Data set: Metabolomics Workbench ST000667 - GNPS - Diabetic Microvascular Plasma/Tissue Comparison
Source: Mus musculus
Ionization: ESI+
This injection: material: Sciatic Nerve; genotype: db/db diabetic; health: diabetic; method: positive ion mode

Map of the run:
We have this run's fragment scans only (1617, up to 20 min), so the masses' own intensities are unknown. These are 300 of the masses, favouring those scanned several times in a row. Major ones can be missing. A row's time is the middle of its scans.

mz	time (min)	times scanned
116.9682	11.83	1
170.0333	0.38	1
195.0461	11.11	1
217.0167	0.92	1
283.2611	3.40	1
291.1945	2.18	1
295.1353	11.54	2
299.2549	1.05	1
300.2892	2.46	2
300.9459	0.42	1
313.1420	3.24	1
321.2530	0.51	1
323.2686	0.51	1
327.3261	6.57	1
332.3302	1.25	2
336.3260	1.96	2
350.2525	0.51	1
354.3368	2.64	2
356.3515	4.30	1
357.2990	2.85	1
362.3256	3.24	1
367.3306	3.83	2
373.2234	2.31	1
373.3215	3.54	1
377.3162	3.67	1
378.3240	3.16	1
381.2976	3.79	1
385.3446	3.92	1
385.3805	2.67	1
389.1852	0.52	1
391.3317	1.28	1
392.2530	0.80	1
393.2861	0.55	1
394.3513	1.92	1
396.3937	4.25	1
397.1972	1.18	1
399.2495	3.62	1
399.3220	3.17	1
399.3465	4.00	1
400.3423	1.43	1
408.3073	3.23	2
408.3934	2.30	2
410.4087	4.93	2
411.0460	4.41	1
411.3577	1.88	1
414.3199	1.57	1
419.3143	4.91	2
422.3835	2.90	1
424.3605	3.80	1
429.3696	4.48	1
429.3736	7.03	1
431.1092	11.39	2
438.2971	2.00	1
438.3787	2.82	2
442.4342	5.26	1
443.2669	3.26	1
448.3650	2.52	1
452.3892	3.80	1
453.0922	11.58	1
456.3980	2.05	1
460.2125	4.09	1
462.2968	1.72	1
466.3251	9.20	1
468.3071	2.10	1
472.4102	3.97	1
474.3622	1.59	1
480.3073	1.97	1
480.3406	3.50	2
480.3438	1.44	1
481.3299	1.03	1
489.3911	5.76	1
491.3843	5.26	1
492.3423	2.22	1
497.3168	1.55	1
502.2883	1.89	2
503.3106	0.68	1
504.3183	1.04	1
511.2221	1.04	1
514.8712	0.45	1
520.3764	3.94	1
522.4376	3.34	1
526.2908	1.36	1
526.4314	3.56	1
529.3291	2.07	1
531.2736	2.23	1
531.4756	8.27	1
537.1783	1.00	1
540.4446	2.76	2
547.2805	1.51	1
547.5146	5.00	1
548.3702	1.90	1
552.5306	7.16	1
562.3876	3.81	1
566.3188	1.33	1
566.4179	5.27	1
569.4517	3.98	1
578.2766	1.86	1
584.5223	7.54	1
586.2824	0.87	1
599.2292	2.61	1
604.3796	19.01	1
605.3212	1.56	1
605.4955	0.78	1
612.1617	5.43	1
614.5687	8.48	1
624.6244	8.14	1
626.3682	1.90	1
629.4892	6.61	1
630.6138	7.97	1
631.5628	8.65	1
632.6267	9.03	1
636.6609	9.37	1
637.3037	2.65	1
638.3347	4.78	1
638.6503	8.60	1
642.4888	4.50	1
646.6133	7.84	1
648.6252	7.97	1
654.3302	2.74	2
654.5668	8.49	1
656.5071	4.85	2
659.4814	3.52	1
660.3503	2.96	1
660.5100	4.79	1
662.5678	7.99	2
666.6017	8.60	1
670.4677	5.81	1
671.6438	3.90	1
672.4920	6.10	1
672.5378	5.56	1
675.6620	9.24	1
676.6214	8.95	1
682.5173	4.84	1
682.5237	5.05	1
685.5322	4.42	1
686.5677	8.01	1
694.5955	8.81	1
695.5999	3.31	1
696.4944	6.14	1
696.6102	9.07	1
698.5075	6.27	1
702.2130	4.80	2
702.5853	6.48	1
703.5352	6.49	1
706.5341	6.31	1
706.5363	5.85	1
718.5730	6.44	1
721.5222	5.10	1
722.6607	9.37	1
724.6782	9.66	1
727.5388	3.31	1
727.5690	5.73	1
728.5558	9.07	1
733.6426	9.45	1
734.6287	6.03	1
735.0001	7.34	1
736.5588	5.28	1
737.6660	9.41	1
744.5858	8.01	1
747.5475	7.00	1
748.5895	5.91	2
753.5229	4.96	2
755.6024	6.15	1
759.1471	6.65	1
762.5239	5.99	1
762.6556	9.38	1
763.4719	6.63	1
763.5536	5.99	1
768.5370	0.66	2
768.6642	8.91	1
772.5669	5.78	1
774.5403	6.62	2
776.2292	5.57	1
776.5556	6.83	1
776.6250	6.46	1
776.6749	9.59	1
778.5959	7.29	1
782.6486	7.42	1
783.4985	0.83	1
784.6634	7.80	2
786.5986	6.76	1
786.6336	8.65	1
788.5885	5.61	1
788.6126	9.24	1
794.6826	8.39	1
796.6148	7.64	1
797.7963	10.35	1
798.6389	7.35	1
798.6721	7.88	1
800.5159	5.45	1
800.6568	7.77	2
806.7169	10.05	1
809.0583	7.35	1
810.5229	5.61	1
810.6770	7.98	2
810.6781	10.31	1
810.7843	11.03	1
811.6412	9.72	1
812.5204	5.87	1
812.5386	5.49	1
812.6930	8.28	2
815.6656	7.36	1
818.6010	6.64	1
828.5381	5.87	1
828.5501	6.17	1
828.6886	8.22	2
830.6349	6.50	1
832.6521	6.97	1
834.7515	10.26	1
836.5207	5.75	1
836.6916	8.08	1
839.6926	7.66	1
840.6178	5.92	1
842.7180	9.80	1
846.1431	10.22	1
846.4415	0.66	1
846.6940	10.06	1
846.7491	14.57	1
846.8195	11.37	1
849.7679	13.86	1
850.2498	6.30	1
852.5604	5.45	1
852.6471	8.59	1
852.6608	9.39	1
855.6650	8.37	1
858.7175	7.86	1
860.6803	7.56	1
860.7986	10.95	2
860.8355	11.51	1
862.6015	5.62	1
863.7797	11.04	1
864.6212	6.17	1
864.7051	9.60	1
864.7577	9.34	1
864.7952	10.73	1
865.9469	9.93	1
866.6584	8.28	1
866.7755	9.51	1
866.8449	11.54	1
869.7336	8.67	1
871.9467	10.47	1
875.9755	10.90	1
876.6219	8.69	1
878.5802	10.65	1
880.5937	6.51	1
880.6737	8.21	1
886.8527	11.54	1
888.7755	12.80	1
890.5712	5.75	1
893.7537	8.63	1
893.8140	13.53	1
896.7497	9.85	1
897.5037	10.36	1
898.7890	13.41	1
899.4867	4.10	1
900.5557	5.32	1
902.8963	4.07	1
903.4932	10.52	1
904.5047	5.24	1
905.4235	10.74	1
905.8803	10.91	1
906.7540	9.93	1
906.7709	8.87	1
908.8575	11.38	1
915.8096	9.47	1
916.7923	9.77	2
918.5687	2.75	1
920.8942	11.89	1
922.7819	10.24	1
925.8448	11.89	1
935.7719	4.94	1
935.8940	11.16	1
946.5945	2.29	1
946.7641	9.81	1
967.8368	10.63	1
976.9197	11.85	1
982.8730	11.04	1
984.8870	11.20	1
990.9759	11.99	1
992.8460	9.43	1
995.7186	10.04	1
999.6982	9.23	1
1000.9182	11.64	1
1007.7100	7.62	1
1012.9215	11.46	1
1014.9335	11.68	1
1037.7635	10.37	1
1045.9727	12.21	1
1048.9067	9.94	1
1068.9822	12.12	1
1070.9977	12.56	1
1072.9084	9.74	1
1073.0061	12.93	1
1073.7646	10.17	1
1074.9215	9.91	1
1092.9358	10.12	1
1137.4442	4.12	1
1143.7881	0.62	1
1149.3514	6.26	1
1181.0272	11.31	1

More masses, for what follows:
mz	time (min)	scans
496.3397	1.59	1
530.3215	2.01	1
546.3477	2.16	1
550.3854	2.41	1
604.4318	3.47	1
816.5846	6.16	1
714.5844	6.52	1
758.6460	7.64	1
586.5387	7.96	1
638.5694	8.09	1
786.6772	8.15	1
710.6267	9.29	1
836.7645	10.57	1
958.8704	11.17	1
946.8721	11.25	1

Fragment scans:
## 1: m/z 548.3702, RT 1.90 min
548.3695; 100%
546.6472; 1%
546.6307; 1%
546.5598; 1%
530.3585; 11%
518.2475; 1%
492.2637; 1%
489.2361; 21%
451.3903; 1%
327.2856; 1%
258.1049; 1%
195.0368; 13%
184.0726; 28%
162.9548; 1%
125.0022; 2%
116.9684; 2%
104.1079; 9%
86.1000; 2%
LPC 20:2, C28H54NO7P, [M+H]+; lysophosphatidylcholine by its class-specific fragments.
Assigned peaks: 104.1079 C5H14NO+ | 184.0726 C5H15NO4P+ | 530.3585 C28H53NO6P+ | 548.3695 C28H55NO7P+ (precursor)

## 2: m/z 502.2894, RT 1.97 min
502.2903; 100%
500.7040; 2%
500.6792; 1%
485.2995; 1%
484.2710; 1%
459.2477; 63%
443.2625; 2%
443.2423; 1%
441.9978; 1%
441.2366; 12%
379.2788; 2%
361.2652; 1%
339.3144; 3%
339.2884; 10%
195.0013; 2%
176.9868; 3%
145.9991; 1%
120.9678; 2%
[M+Na]+ of LPE 18:1, C23H46NO7P; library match, given at the level the spectrum supports. (lysophosphatidylethanolamine).
Assigned peaks: 120.9678 C2H2O4P+ | 441.2366 C21H39NaO6P+ | 459.2477 C21H41NaO7P+ | 502.2903 C23H46NNaO7P+ (precursor)

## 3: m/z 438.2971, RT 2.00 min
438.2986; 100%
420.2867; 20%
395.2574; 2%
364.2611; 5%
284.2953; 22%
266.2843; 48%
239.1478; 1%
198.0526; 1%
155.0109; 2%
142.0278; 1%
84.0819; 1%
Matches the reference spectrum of LPE O-16:1: C21H44NO6P, ion [M+H]+.
Assigned peaks: 84.0819 C5H10N+ | 155.0109 C3H8O5P+ | 198.0526 C5H13NO5P+ | 266.2843 C18H36N+ | 284.2953 C18H38NO+ | 364.2611 C18H39NO4P+ | 420.2867 C21H43NO5P+ | 438.2986 C21H45NO6P+ (precursor)

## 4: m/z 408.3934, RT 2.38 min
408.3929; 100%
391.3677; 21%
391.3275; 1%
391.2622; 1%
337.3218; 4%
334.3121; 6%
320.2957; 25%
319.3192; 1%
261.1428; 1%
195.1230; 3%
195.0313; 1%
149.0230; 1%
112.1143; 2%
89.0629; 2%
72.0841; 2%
Likely the lipid FA 18:2 amide of spermidine (C25H49N3O, [M+H]+). Confidence 0.85.
Assigned peaks: 320.2957 C21H38NO+ | 334.3121 C22H40NO+ | 337.3218 C21H41N2O+ | 391.3677 C25H47N2O+ | 408.3929 C25H50N3O+ (precursor)

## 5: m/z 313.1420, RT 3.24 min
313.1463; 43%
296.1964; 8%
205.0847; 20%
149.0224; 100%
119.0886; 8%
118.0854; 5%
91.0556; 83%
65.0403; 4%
Likely Benzyl butyl phthalate, CCCCOC(=O)c1ccccc1C(=O)OCc1ccccc1 or a close isomer (C19H20O4, [M+H]+). Confidence 0.81. Likely class: Benzene and substituted derivatives.
Chance of each structure for C19H20O4 [M+H]+: Benzyl butyl phthalate, CCCCOC(=O)c1ccccc1C(=O)OCc1ccccc1: 45% | not listed: 55%
Assigned peaks: 91.0556 C7H7+ | 149.0224 C8H5O3+ | 205.0847 C12H13O3+ | 313.1463 C19H21O4+ (precursor)

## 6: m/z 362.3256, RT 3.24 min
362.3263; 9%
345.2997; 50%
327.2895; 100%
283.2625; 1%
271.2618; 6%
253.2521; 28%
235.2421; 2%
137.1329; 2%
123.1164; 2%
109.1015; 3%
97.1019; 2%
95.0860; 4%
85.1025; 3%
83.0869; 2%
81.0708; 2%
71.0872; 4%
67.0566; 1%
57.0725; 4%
Likely the lipid MG 17:0 (C20H40O4, [M+NH4]+). Confidence 0.83.
Assigned peaks: 253.2521 C17H33O+ | 271.2618 C17H35O2+ | 327.2895 C20H39O3+ | 345.2997 C20H41O4+ | 362.3263 C20H44NO4+ (precursor)

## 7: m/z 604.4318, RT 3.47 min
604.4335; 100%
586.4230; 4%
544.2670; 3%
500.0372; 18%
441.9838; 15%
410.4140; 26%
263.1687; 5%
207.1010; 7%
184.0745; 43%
Likely the lipid PC O-24:2 (C32H62NO7P, [M+H]+). Confidence 0.81.
Assigned peaks: 207.1010 C12H15O3+ | 586.4230 C32H61NO6P+ | 604.4335 C32H63NO7P+ (precursor)

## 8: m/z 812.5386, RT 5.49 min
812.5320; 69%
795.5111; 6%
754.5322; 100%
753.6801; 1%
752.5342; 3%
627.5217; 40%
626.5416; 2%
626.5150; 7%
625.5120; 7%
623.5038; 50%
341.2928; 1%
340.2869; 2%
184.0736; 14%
Level 3: PG 38:6 | C44H75O10P | [M+NH4]+.
Assigned peaks: 627.5217 C37H71O7+

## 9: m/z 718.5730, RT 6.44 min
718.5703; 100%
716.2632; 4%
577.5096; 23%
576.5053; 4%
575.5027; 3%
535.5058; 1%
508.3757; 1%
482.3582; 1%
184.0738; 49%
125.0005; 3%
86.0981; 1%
Level 3: PC O-32:1 | C40H80NO7P | [M+H]+.
Assigned peaks: 125.0005 C2H6O4P+ | 184.0738 C5H15NO4P+ | 575.5027 C37H67O4+ | 718.5703 C40H81NO7P+ (precursor)

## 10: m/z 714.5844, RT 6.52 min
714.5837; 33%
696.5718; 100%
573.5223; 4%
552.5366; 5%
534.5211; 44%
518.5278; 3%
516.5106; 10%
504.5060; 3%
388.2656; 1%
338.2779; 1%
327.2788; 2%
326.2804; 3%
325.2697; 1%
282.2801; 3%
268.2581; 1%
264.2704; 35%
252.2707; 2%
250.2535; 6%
Fragments are those of a hexosylceramide. Mass fits HexCer 18:1;O2/17:0, C41H79NO8, as [M+H]+.
Assigned peaks: 250.2535 C17H32N+ | 264.2704 C18H34N+ | 516.5106 C35H66NO+ | 534.5211 C35H68NO2+ | 552.5366 C35H70NO3+ | 573.5223 C38H69O3+ | 714.5837 C41H80NO8+ (precursor)

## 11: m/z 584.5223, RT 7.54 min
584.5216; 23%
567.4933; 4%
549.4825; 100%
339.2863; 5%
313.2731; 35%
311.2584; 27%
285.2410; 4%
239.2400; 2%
Fragments are those of a diacylglycerol. Mass fits DG 16:0_16:1, C35H66O5, as [M+NH4]+.
Assigned peaks: 285.2410 C17H33O3+ | 311.2584 C19H35O3+ | 313.2731 C19H37O3+ | 584.5216 C35H70NO5+ (precursor)

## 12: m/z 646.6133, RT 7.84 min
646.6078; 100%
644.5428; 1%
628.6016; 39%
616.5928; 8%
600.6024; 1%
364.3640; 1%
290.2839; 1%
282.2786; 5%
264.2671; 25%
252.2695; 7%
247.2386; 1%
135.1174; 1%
Fragments are those of a ceramide. Mass fits Cer 18:1;O2/24:2, C42H79NO3, as [M+H]+.
Assigned peaks: 252.2695 C17H34N+ | 264.2671 C18H34N+ | 282.2786 C18H36NO+ | 628.6016 C42H78NO2+ | 646.6078 C42H80NO3+ (precursor)

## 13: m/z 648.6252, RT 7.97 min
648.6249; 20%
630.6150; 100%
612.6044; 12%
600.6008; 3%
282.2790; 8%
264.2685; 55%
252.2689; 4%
ceramide; Cer 18:1;O2/24:1; C42H81NO3; [M+H]+.
Assigned peaks: 264.2685 C18H34N+ | 282.2790 C18H36NO+ | 612.6044 C42H78NO+ | 630.6150 C42H80NO2+ | 648.6249 C42H82NO3+ (precursor)

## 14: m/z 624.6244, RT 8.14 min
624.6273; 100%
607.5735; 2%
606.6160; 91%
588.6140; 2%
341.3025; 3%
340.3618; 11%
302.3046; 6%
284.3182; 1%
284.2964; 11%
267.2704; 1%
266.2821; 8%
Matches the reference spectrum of Cer 40:0;O2: C40H81NO3, ion [M+H]+. Compound class: ceramide.
Assigned peaks: 284.2964 C18H38NO+ | 302.3046 C18H40NO2+ | 606.6160 C40H80NO2+ | 624.6273 C40H82NO3+ (precursor)

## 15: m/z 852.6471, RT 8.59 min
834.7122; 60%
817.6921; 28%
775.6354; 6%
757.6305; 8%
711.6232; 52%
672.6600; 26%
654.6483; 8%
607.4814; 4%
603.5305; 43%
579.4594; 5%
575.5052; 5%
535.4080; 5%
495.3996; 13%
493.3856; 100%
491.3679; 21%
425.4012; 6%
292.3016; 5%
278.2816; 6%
Level 3: PE 44:4 | C49H90NO8P | [M+H]+.
Assigned peaks: 292.3016 C20H38N+ | 425.4012 C27H53O3+ | 491.3679 C30H52O3P+ | 493.3856 C30H53O5+ | 495.3996 C30H56O3P+ | 575.5052 C37H67O4+ | 775.6354 C48H88O5P+

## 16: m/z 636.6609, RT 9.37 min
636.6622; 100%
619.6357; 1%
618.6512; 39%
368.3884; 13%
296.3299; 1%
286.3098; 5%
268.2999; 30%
Tentatively N-[(2S,3R)-3-hydroxyoctadecan-2-yl]tetracosanamide, CCCCCCCCCCCCCCCCCCCCCCCC(=O)NC(C)C(O)CCCCCCCCCCCCCCC or a related isomer (C42H85NO2, [M+H]+). Confidence 0.53.
Assigned peaks: 268.2999 C18H38N+ | 286.3098 C18H40NO+ | 368.3884 C24H50NO+ | 618.6512 C42H84NO+ | 636.6622 C42H86NO2+ (precursor)

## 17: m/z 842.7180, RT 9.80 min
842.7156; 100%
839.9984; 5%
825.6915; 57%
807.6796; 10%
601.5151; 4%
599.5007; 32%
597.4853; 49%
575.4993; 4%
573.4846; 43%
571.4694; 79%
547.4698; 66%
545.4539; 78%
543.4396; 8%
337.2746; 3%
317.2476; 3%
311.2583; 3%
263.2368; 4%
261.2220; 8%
Level 3: TG 50:5 | C53H92O6 | [M+NH4]+.
Assigned peaks: 261.2220 C18H29O+ | 263.2368 C18H31O+ | 337.2746 C21H37O3+ | 543.4396 C35H59O4+ | 545.4539 C35H61O4+ | 547.4698 C35H63O4+ | 571.4694 C37H63O4+ | 573.4846 C37H65O4+ | 575.4993 C37H67O4+ | 597.4853 C39H65O4+ | 599.5007 C39H67O4+ | 601.5151 C39H69O4+ | 825.6915 C53H93O6+ | 842.7156 C53H96NO6+ (precursor)

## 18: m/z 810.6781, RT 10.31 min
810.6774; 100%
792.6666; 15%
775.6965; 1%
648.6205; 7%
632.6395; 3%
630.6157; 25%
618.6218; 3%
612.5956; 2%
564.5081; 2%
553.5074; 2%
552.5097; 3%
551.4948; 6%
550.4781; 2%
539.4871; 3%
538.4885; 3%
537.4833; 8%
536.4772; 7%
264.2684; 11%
Fragments are those of a hexosylceramide. Mass fits HexCer 18:1;O2/24:1, C48H91NO8, as [M+H]+.
Assigned peaks: 264.2684 C18H34N+ | 612.5956 C38H78NO4+ | 618.6218 C41H80NO2+ | 630.6157 C42H80NO2+ | 632.6395 C42H82NO2+ | 792.6666 C48H90NO7+ | 810.6774 C48H92NO8+ (precursor)

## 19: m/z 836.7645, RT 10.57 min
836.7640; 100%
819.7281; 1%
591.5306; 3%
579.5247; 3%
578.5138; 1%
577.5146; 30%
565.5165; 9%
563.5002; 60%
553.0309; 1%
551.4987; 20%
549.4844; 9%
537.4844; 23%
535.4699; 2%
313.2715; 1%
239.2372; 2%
Lipid: TG 49:1 (C52H98O6, [M+NH4]+).
Assigned peaks: 535.4699 C34H63O4+ | 537.4844 C34H65O4+ | 549.4844 C35H65O4+ | 563.5002 C36H67O4+ | 565.5165 C36H69O4+ | 591.5306 C38H71O4+ | 836.7640 C52H102NO6+ (precursor)

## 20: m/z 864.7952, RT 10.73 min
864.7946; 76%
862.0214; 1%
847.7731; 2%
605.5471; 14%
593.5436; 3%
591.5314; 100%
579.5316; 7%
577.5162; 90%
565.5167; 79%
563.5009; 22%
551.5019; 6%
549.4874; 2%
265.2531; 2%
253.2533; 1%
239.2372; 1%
Level 3: TG 51:1 | C54H102O6 | [M+NH4]+.
Assigned peaks: 551.5019 C35H67O4+ | 563.5009 C36H67O4+ | 565.5167 C36H69O4+ | 577.5162 C37H69O4+ | 579.5316 C37H71O4+ | 591.5314 C38H71O4+ | 605.5471 C39H73O4+ | 864.7946 C54H106NO6+ (precursor)

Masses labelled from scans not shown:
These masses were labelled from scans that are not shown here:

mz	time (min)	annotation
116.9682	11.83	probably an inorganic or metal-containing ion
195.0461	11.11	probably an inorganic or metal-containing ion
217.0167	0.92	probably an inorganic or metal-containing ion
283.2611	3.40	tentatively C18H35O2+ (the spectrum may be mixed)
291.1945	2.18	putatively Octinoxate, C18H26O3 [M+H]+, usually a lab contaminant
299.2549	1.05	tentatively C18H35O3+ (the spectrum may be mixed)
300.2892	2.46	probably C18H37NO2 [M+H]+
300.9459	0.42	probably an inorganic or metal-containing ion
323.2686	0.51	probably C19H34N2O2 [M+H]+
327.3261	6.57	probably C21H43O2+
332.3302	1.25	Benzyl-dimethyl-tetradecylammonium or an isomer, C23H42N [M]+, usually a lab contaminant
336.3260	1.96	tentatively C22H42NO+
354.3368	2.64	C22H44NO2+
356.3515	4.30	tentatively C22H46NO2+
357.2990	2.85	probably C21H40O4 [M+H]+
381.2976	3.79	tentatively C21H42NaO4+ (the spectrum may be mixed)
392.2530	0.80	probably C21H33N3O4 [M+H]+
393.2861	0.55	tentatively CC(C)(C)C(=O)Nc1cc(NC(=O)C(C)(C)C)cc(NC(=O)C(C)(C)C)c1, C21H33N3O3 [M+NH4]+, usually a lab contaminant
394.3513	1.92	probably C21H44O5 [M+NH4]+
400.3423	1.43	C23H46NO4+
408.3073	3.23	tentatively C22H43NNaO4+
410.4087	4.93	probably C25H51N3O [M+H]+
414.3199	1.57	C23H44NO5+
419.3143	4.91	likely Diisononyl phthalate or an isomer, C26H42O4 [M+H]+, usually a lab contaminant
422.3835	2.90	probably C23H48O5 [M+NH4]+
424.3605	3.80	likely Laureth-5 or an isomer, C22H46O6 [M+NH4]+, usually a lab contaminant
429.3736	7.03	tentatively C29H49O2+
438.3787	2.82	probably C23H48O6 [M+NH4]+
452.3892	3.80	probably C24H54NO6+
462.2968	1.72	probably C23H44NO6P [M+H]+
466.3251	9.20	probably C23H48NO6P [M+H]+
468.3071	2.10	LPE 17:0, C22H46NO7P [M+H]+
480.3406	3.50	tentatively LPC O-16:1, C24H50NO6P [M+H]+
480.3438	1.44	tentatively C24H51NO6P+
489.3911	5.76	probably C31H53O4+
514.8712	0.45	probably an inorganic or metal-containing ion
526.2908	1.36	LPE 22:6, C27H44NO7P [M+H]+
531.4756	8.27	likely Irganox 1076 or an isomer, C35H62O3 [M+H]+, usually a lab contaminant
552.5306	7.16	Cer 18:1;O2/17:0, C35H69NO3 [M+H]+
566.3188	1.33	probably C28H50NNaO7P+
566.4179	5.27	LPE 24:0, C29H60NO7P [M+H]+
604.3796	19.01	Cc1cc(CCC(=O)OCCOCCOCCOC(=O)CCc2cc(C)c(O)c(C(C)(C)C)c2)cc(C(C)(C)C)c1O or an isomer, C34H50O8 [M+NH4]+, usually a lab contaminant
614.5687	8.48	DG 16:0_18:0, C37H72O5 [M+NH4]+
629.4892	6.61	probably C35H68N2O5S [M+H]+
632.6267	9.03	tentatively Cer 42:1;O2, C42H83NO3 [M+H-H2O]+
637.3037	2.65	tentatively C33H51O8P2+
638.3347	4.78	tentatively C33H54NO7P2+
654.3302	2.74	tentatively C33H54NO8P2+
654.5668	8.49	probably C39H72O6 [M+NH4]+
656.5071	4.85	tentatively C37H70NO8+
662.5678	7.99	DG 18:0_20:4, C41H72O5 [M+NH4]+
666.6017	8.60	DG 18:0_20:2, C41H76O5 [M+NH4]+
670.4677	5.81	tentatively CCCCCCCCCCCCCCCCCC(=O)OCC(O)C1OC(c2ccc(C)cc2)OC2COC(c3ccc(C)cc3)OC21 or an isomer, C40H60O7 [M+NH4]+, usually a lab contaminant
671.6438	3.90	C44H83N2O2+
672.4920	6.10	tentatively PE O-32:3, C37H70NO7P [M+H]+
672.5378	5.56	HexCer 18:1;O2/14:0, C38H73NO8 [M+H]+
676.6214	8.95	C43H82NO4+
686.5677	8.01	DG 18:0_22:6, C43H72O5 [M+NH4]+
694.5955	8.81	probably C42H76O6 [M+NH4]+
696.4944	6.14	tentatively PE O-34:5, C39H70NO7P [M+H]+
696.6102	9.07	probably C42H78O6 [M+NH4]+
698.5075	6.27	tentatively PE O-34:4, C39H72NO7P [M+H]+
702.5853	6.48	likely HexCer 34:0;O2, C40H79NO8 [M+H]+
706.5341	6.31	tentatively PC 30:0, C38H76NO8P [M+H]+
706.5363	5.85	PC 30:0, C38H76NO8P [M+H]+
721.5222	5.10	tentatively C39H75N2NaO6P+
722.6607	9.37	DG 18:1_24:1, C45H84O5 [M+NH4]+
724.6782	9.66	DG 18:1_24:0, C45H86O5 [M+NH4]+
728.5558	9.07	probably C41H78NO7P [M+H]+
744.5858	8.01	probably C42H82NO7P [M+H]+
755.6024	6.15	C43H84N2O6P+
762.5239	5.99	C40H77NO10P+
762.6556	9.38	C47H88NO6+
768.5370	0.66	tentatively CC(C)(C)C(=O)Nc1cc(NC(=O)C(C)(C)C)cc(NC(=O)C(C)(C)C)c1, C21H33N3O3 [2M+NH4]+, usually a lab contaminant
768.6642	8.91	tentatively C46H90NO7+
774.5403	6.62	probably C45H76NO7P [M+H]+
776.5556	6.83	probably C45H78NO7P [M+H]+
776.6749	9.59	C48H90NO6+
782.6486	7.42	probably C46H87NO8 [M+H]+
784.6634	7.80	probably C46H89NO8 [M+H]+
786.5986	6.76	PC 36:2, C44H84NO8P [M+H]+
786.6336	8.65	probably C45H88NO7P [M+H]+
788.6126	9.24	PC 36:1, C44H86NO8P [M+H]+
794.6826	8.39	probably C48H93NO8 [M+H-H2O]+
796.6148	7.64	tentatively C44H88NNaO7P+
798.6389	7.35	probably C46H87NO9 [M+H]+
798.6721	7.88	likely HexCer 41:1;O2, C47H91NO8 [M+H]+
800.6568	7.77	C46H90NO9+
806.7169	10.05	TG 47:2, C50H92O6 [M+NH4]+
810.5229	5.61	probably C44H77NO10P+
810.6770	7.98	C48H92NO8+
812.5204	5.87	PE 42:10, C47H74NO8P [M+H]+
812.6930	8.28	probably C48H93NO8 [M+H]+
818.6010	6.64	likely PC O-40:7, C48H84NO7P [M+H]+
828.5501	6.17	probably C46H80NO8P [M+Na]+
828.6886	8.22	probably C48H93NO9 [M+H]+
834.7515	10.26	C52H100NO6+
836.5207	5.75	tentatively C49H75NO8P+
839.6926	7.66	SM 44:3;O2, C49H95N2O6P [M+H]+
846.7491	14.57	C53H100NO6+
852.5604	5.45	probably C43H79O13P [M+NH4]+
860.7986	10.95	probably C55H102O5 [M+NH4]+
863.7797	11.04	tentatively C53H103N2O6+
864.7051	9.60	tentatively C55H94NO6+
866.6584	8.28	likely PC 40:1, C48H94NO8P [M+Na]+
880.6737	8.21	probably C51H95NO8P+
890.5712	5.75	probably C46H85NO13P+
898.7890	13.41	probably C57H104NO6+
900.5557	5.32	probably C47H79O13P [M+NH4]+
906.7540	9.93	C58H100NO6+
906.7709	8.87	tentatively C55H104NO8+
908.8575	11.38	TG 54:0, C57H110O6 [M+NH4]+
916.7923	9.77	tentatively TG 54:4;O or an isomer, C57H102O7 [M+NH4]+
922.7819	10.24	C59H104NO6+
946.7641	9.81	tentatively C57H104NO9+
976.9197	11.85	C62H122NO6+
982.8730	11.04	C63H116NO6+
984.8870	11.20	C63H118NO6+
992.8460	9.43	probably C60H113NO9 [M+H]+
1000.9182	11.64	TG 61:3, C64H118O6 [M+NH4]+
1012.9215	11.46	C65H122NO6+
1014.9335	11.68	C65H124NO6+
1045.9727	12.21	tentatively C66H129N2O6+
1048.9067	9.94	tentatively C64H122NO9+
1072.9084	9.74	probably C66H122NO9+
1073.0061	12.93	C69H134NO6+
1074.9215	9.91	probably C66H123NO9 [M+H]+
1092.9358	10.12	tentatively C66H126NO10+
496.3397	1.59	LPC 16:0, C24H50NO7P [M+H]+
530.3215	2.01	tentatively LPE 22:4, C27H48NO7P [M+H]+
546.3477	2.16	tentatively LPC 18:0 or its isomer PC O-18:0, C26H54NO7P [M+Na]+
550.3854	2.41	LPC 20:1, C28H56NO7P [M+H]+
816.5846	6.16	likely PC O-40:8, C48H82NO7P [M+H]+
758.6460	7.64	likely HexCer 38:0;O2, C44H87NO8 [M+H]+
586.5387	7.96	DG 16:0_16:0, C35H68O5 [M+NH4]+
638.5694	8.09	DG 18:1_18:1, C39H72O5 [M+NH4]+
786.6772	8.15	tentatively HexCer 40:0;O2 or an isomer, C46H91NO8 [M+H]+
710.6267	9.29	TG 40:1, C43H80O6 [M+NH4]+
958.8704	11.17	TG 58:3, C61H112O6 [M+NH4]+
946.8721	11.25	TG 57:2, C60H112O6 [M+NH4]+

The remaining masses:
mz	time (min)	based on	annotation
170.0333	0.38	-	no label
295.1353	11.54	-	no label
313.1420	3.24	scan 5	likely Benzyl butyl phthalate or an isomer, C19H20O4 [M+H]+, usually a lab contaminant
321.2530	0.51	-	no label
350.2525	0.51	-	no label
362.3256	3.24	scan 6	likely MG 17:0, C20H40O4 [M+NH4]+
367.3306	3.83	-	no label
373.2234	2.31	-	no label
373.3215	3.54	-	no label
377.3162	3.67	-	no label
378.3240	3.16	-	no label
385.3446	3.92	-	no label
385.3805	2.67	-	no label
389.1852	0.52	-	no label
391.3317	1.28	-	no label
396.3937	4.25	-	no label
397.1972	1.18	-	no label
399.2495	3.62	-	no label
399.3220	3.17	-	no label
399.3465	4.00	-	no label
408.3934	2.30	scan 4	likely FA 18:2 amide of spermidine, C25H49N3O [M+H]+
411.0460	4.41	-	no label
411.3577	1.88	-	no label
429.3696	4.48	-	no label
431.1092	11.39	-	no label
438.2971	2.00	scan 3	putatively LPE O-16:1, C21H44NO6P [M+H]+
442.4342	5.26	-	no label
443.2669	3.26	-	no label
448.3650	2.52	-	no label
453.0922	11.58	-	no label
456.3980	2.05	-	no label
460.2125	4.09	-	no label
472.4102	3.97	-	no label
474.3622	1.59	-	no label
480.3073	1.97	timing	probably [M+H]+ of the molecule that gives 502.2883 (putatively LPE 18:1)
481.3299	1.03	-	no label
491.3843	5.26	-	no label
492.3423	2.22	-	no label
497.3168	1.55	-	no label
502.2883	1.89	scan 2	putatively LPE 18:1, C23H46NO7P [M+Na]+
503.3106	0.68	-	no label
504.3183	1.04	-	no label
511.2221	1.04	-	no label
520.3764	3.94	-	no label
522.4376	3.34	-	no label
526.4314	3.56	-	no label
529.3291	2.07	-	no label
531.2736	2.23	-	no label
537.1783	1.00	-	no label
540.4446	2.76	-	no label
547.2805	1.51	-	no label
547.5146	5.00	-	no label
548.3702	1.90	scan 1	LPC 20:2, C28H54NO7P [M+H]+
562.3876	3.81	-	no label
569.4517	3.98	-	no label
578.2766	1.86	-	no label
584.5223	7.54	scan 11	DG 16:0_16:1, C35H66O5 [M+NH4]+
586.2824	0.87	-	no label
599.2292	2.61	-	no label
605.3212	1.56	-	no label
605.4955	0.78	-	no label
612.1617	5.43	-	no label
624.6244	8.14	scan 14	putatively Cer 40:0;O2, C40H81NO3 [M+H]+
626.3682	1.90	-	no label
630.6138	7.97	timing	probably [M+H-H2O]+ of the molecule that gives 648.6252 (Cer 18:1;O2/24:1)
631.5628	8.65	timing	probably [M+H-H2O]+ of the molecule that gives 666.6017 (DG 18:0_20:2)
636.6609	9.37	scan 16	tentatively N-[(2S,3R)-3-hydroxyoctadecan-2-yl]tetracosanamide or an isomer, C42H85NO2 [M+H]+
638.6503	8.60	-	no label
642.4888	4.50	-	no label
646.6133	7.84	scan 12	Cer 18:1;O2/24:2, C42H79NO3 [M+H]+
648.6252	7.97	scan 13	Cer 18:1;O2/24:1, C42H81NO3 [M+H]+
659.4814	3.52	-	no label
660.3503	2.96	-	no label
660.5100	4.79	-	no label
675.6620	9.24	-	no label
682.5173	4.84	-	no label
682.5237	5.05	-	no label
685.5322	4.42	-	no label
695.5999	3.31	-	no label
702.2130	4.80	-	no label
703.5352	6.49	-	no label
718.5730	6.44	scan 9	PC O-32:1, C40H80NO7P [M+H]+
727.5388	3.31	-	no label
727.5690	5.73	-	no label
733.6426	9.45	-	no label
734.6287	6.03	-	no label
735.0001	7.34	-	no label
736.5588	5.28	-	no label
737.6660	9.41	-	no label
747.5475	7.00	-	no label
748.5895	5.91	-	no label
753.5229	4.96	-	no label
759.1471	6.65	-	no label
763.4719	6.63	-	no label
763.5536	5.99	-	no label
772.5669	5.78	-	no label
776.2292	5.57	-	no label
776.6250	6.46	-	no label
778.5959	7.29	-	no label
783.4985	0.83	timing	probably [2M+H]+ of the molecule that gives 392.2530 (C21H33N3O4)
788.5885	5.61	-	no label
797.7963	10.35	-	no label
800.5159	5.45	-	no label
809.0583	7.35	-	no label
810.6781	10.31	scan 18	HexCer 18:1;O2/24:1, C48H91NO8 [M+H]+
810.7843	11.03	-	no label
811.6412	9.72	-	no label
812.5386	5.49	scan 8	PG 38:6 or its isomer BMP, C44H75O10P [M+NH4]+
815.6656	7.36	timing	probably [M+NH4]+ of the molecule that gives 798.6389 (C46H87NO9)
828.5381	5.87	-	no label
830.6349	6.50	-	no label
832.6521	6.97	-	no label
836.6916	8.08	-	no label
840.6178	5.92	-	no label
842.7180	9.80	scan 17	TG 50:5, C53H92O6 [M+NH4]+
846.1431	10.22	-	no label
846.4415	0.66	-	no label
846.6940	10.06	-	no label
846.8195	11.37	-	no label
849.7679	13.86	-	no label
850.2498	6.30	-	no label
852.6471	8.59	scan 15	PE 44:4, C49H90NO8P [M+H]+
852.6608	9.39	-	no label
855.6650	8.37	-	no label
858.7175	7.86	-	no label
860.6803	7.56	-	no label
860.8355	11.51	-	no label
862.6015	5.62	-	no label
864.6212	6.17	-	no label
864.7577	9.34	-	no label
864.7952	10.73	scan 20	TG 51:1, C54H102O6 [M+NH4]+
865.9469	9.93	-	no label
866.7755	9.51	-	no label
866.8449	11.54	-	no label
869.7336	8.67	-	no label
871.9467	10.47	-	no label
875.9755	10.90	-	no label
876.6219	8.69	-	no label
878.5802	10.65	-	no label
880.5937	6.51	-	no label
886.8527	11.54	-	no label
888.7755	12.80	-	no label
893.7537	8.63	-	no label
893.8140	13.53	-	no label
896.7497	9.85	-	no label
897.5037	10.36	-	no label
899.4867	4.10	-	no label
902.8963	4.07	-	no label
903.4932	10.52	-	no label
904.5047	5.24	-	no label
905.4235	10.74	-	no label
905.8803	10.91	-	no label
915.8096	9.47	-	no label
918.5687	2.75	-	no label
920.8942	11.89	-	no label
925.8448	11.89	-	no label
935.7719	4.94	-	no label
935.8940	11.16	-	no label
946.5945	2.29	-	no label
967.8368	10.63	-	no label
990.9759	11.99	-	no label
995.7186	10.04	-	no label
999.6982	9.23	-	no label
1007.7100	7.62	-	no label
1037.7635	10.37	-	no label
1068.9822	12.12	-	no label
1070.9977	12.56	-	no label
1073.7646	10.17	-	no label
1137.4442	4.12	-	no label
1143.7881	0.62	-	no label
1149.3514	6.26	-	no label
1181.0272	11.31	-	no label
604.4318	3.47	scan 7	likely PC O-24:2, C32H62NO7P [M+H]+
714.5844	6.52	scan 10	HexCer 18:1;O2/17:0, C41H79NO8 [M+H]+
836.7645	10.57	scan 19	TG 49:1, C52H98O6 [M+NH4]+

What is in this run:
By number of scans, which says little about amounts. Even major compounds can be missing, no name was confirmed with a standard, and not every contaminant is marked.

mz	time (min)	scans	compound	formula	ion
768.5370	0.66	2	tentatively CC(C)(C)C(=O)Nc1cc(NC(=O)C(C)(C)C)cc(NC(=O)C(C)(C)C)c1, usually a lab contaminant	C21H33N3O3	[2M+NH4]+
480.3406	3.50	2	tentatively LPC O-16:1	C24H50NO6P	[M+H]+
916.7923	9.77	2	tentatively TG 54:4;O or an isomer	C57H102O7	[M+NH4]+
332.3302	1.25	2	Benzyl-dimethyl-tetradecylammonium or an isomer, usually a lab contaminant	C23H42N	[M]+
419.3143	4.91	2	likely Diisononyl phthalate or an isomer, usually a lab contaminant	C26H42O4	[M+H]+
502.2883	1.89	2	putatively LPE 18:1	C23H46NO7P	[M+Na]+
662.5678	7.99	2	DG 18:0_20:4	C41H72O5	[M+NH4]+
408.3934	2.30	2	likely FA 18:2 amide of spermidine	C25H49N3O	[M+H]+
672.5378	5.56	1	HexCer 18:1;O2/14:0	C38H73NO8	[M+H]+
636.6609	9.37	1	tentatively N-[(2S,3R)-3-hydroxyoctadecan-2-yl]tetracosanamide or an isomer	C42H85NO2	[M+H]+
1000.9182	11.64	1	TG 61:3	C64H118O6	[M+NH4]+
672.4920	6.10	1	tentatively PE O-32:3	C37H70NO7P	[M+H]+
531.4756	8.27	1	likely Irganox 1076 or an isomer, usually a lab contaminant	C35H62O3	[M+H]+
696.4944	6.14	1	tentatively PE O-34:5	C39H70NO7P	[M+H]+
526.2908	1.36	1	LPE 22:6	C27H44NO7P	[M+H]+
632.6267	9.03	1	tentatively Cer 42:1;O2	C42H83NO3	[M+H-H2O]+
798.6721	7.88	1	likely HexCer 41:1;O2	C47H91NO8	[M+H]+
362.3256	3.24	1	likely MG 17:0	C20H40O4	[M+NH4]+
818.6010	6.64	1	likely PC O-40:7	C48H84NO7P	[M+H]+
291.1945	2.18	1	putatively Octinoxate, usually a lab contaminant	C18H26O3	[M+H]+
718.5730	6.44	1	PC O-32:1	C40H80NO7P	[M+H]+
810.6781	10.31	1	HexCer 18:1;O2/24:1	C48H91NO8	[M+H]+
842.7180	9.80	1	TG 50:5	C53H92O6	[M+NH4]+
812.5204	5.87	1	PE 42:10	C47H74NO8P	[M+H]+
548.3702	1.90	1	LPC 20:2	C28H54NO7P	[M+H]+
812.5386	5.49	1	PG 38:6 or its isomer BMP	C44H75O10P	[M+NH4]+
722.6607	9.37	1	DG 18:1_24:1	C45H84O5	[M+NH4]+
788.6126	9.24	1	PC 36:1	C44H86NO8P	[M+H]+
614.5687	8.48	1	DG 16:0_18:0	C37H72O5	[M+NH4]+
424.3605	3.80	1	likely Laureth-5 or an isomer, usually a lab contaminant	C22H46O6	[M+NH4]+
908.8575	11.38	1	TG 54:0	C57H110O6	[M+NH4]+
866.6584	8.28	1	likely PC 40:1	C48H94NO8P	[M+Na]+
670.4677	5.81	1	tentatively CCCCCCCCCCCCCCCCCC(=O)OCC(O)C1OC(c2ccc(C)cc2)OC2COC(c3ccc(C)cc3)OC21 or an isomer, usually a lab contaminant	C40H60O7	[M+NH4]+
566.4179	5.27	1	LPE 24:0	C29H60NO7P	[M+H]+
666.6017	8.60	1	DG 18:0_20:2	C41H76O5	[M+NH4]+
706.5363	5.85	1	PC 30:0	C38H76NO8P	[M+H]+
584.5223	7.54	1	DG 16:0_16:1	C35H66O5	[M+NH4]+
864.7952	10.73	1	TG 51:1	C54H102O6	[M+NH4]+
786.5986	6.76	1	PC 36:2	C44H84NO8P	[M+H]+
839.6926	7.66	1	SM 44:3;O2	C49H95N2O6P	[M+H]+
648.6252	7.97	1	Cer 18:1;O2/24:1	C42H81NO3	[M+H]+
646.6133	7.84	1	Cer 18:1;O2/24:2	C42H79NO3	[M+H]+
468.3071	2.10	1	LPE 17:0	C22H46NO7P	[M+H]+
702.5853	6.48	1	likely HexCer 34:0;O2	C40H79NO8	[M+H]+
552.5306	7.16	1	Cer 18:1;O2/17:0	C35H69NO3	[M+H]+
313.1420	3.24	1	likely Benzyl butyl phthalate or an isomer, usually a lab contaminant	C19H20O4	[M+H]+
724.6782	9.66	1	DG 18:1_24:0	C45H86O5	[M+NH4]+
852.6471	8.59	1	PE 44:4	C49H90NO8P	[M+H]+
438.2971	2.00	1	putatively LPE O-16:1	C21H44NO6P	[M+H]+
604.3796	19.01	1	Cc1cc(CCC(=O)OCCOCCOCCOC(=O)CCc2cc(C)c(O)c(C(C)(C)C)c2)cc(C(C)(C)C)c1O or an isomer, usually a lab contaminant	C34H50O8	[M+NH4]+
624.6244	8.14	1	putatively Cer 40:0;O2	C40H81NO3	[M+H]+
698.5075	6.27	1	tentatively PE O-34:4	C39H72NO7P	[M+H]+
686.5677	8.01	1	DG 18:0_22:6	C43H72O5	[M+NH4]+
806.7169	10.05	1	TG 47:2	C50H92O6	[M+NH4]+
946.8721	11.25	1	TG 57:2	C60H112O6	[M+NH4]+
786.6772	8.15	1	tentatively HexCer 40:0;O2 or an isomer	C46H91NO8	[M+H]+
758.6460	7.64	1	likely HexCer 38:0;O2	C44H87NO8	[M+H]+
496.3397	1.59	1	LPC 16:0	C24H50NO7P	[M+H]+
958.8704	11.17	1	TG 58:3	C61H112O6	[M+NH4]+
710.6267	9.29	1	TG 40:1	C43H80O6	[M+NH4]+
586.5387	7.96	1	DG 16:0_16:0	C35H68O5	[M+NH4]+
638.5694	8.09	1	DG 18:1_18:1	C39H72O5	[M+NH4]+
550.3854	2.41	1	LPC 20:1	C28H56NO7P	[M+H]+
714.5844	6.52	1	HexCer 18:1;O2/17:0	C41H79NO8	[M+H]+
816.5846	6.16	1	likely PC O-40:8	C48H82NO7P	[M+H]+
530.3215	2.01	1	tentatively LPE 22:4	C27H48NO7P	[M+H]+
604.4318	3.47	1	likely PC O-24:2	C32H62NO7P	[M+H]+
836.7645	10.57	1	TG 49:1	C52H98O6	[M+NH4]+
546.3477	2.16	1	tentatively LPC 18:0 or its isomer PC O-18:0	C26H54NO7P	[M+Na]+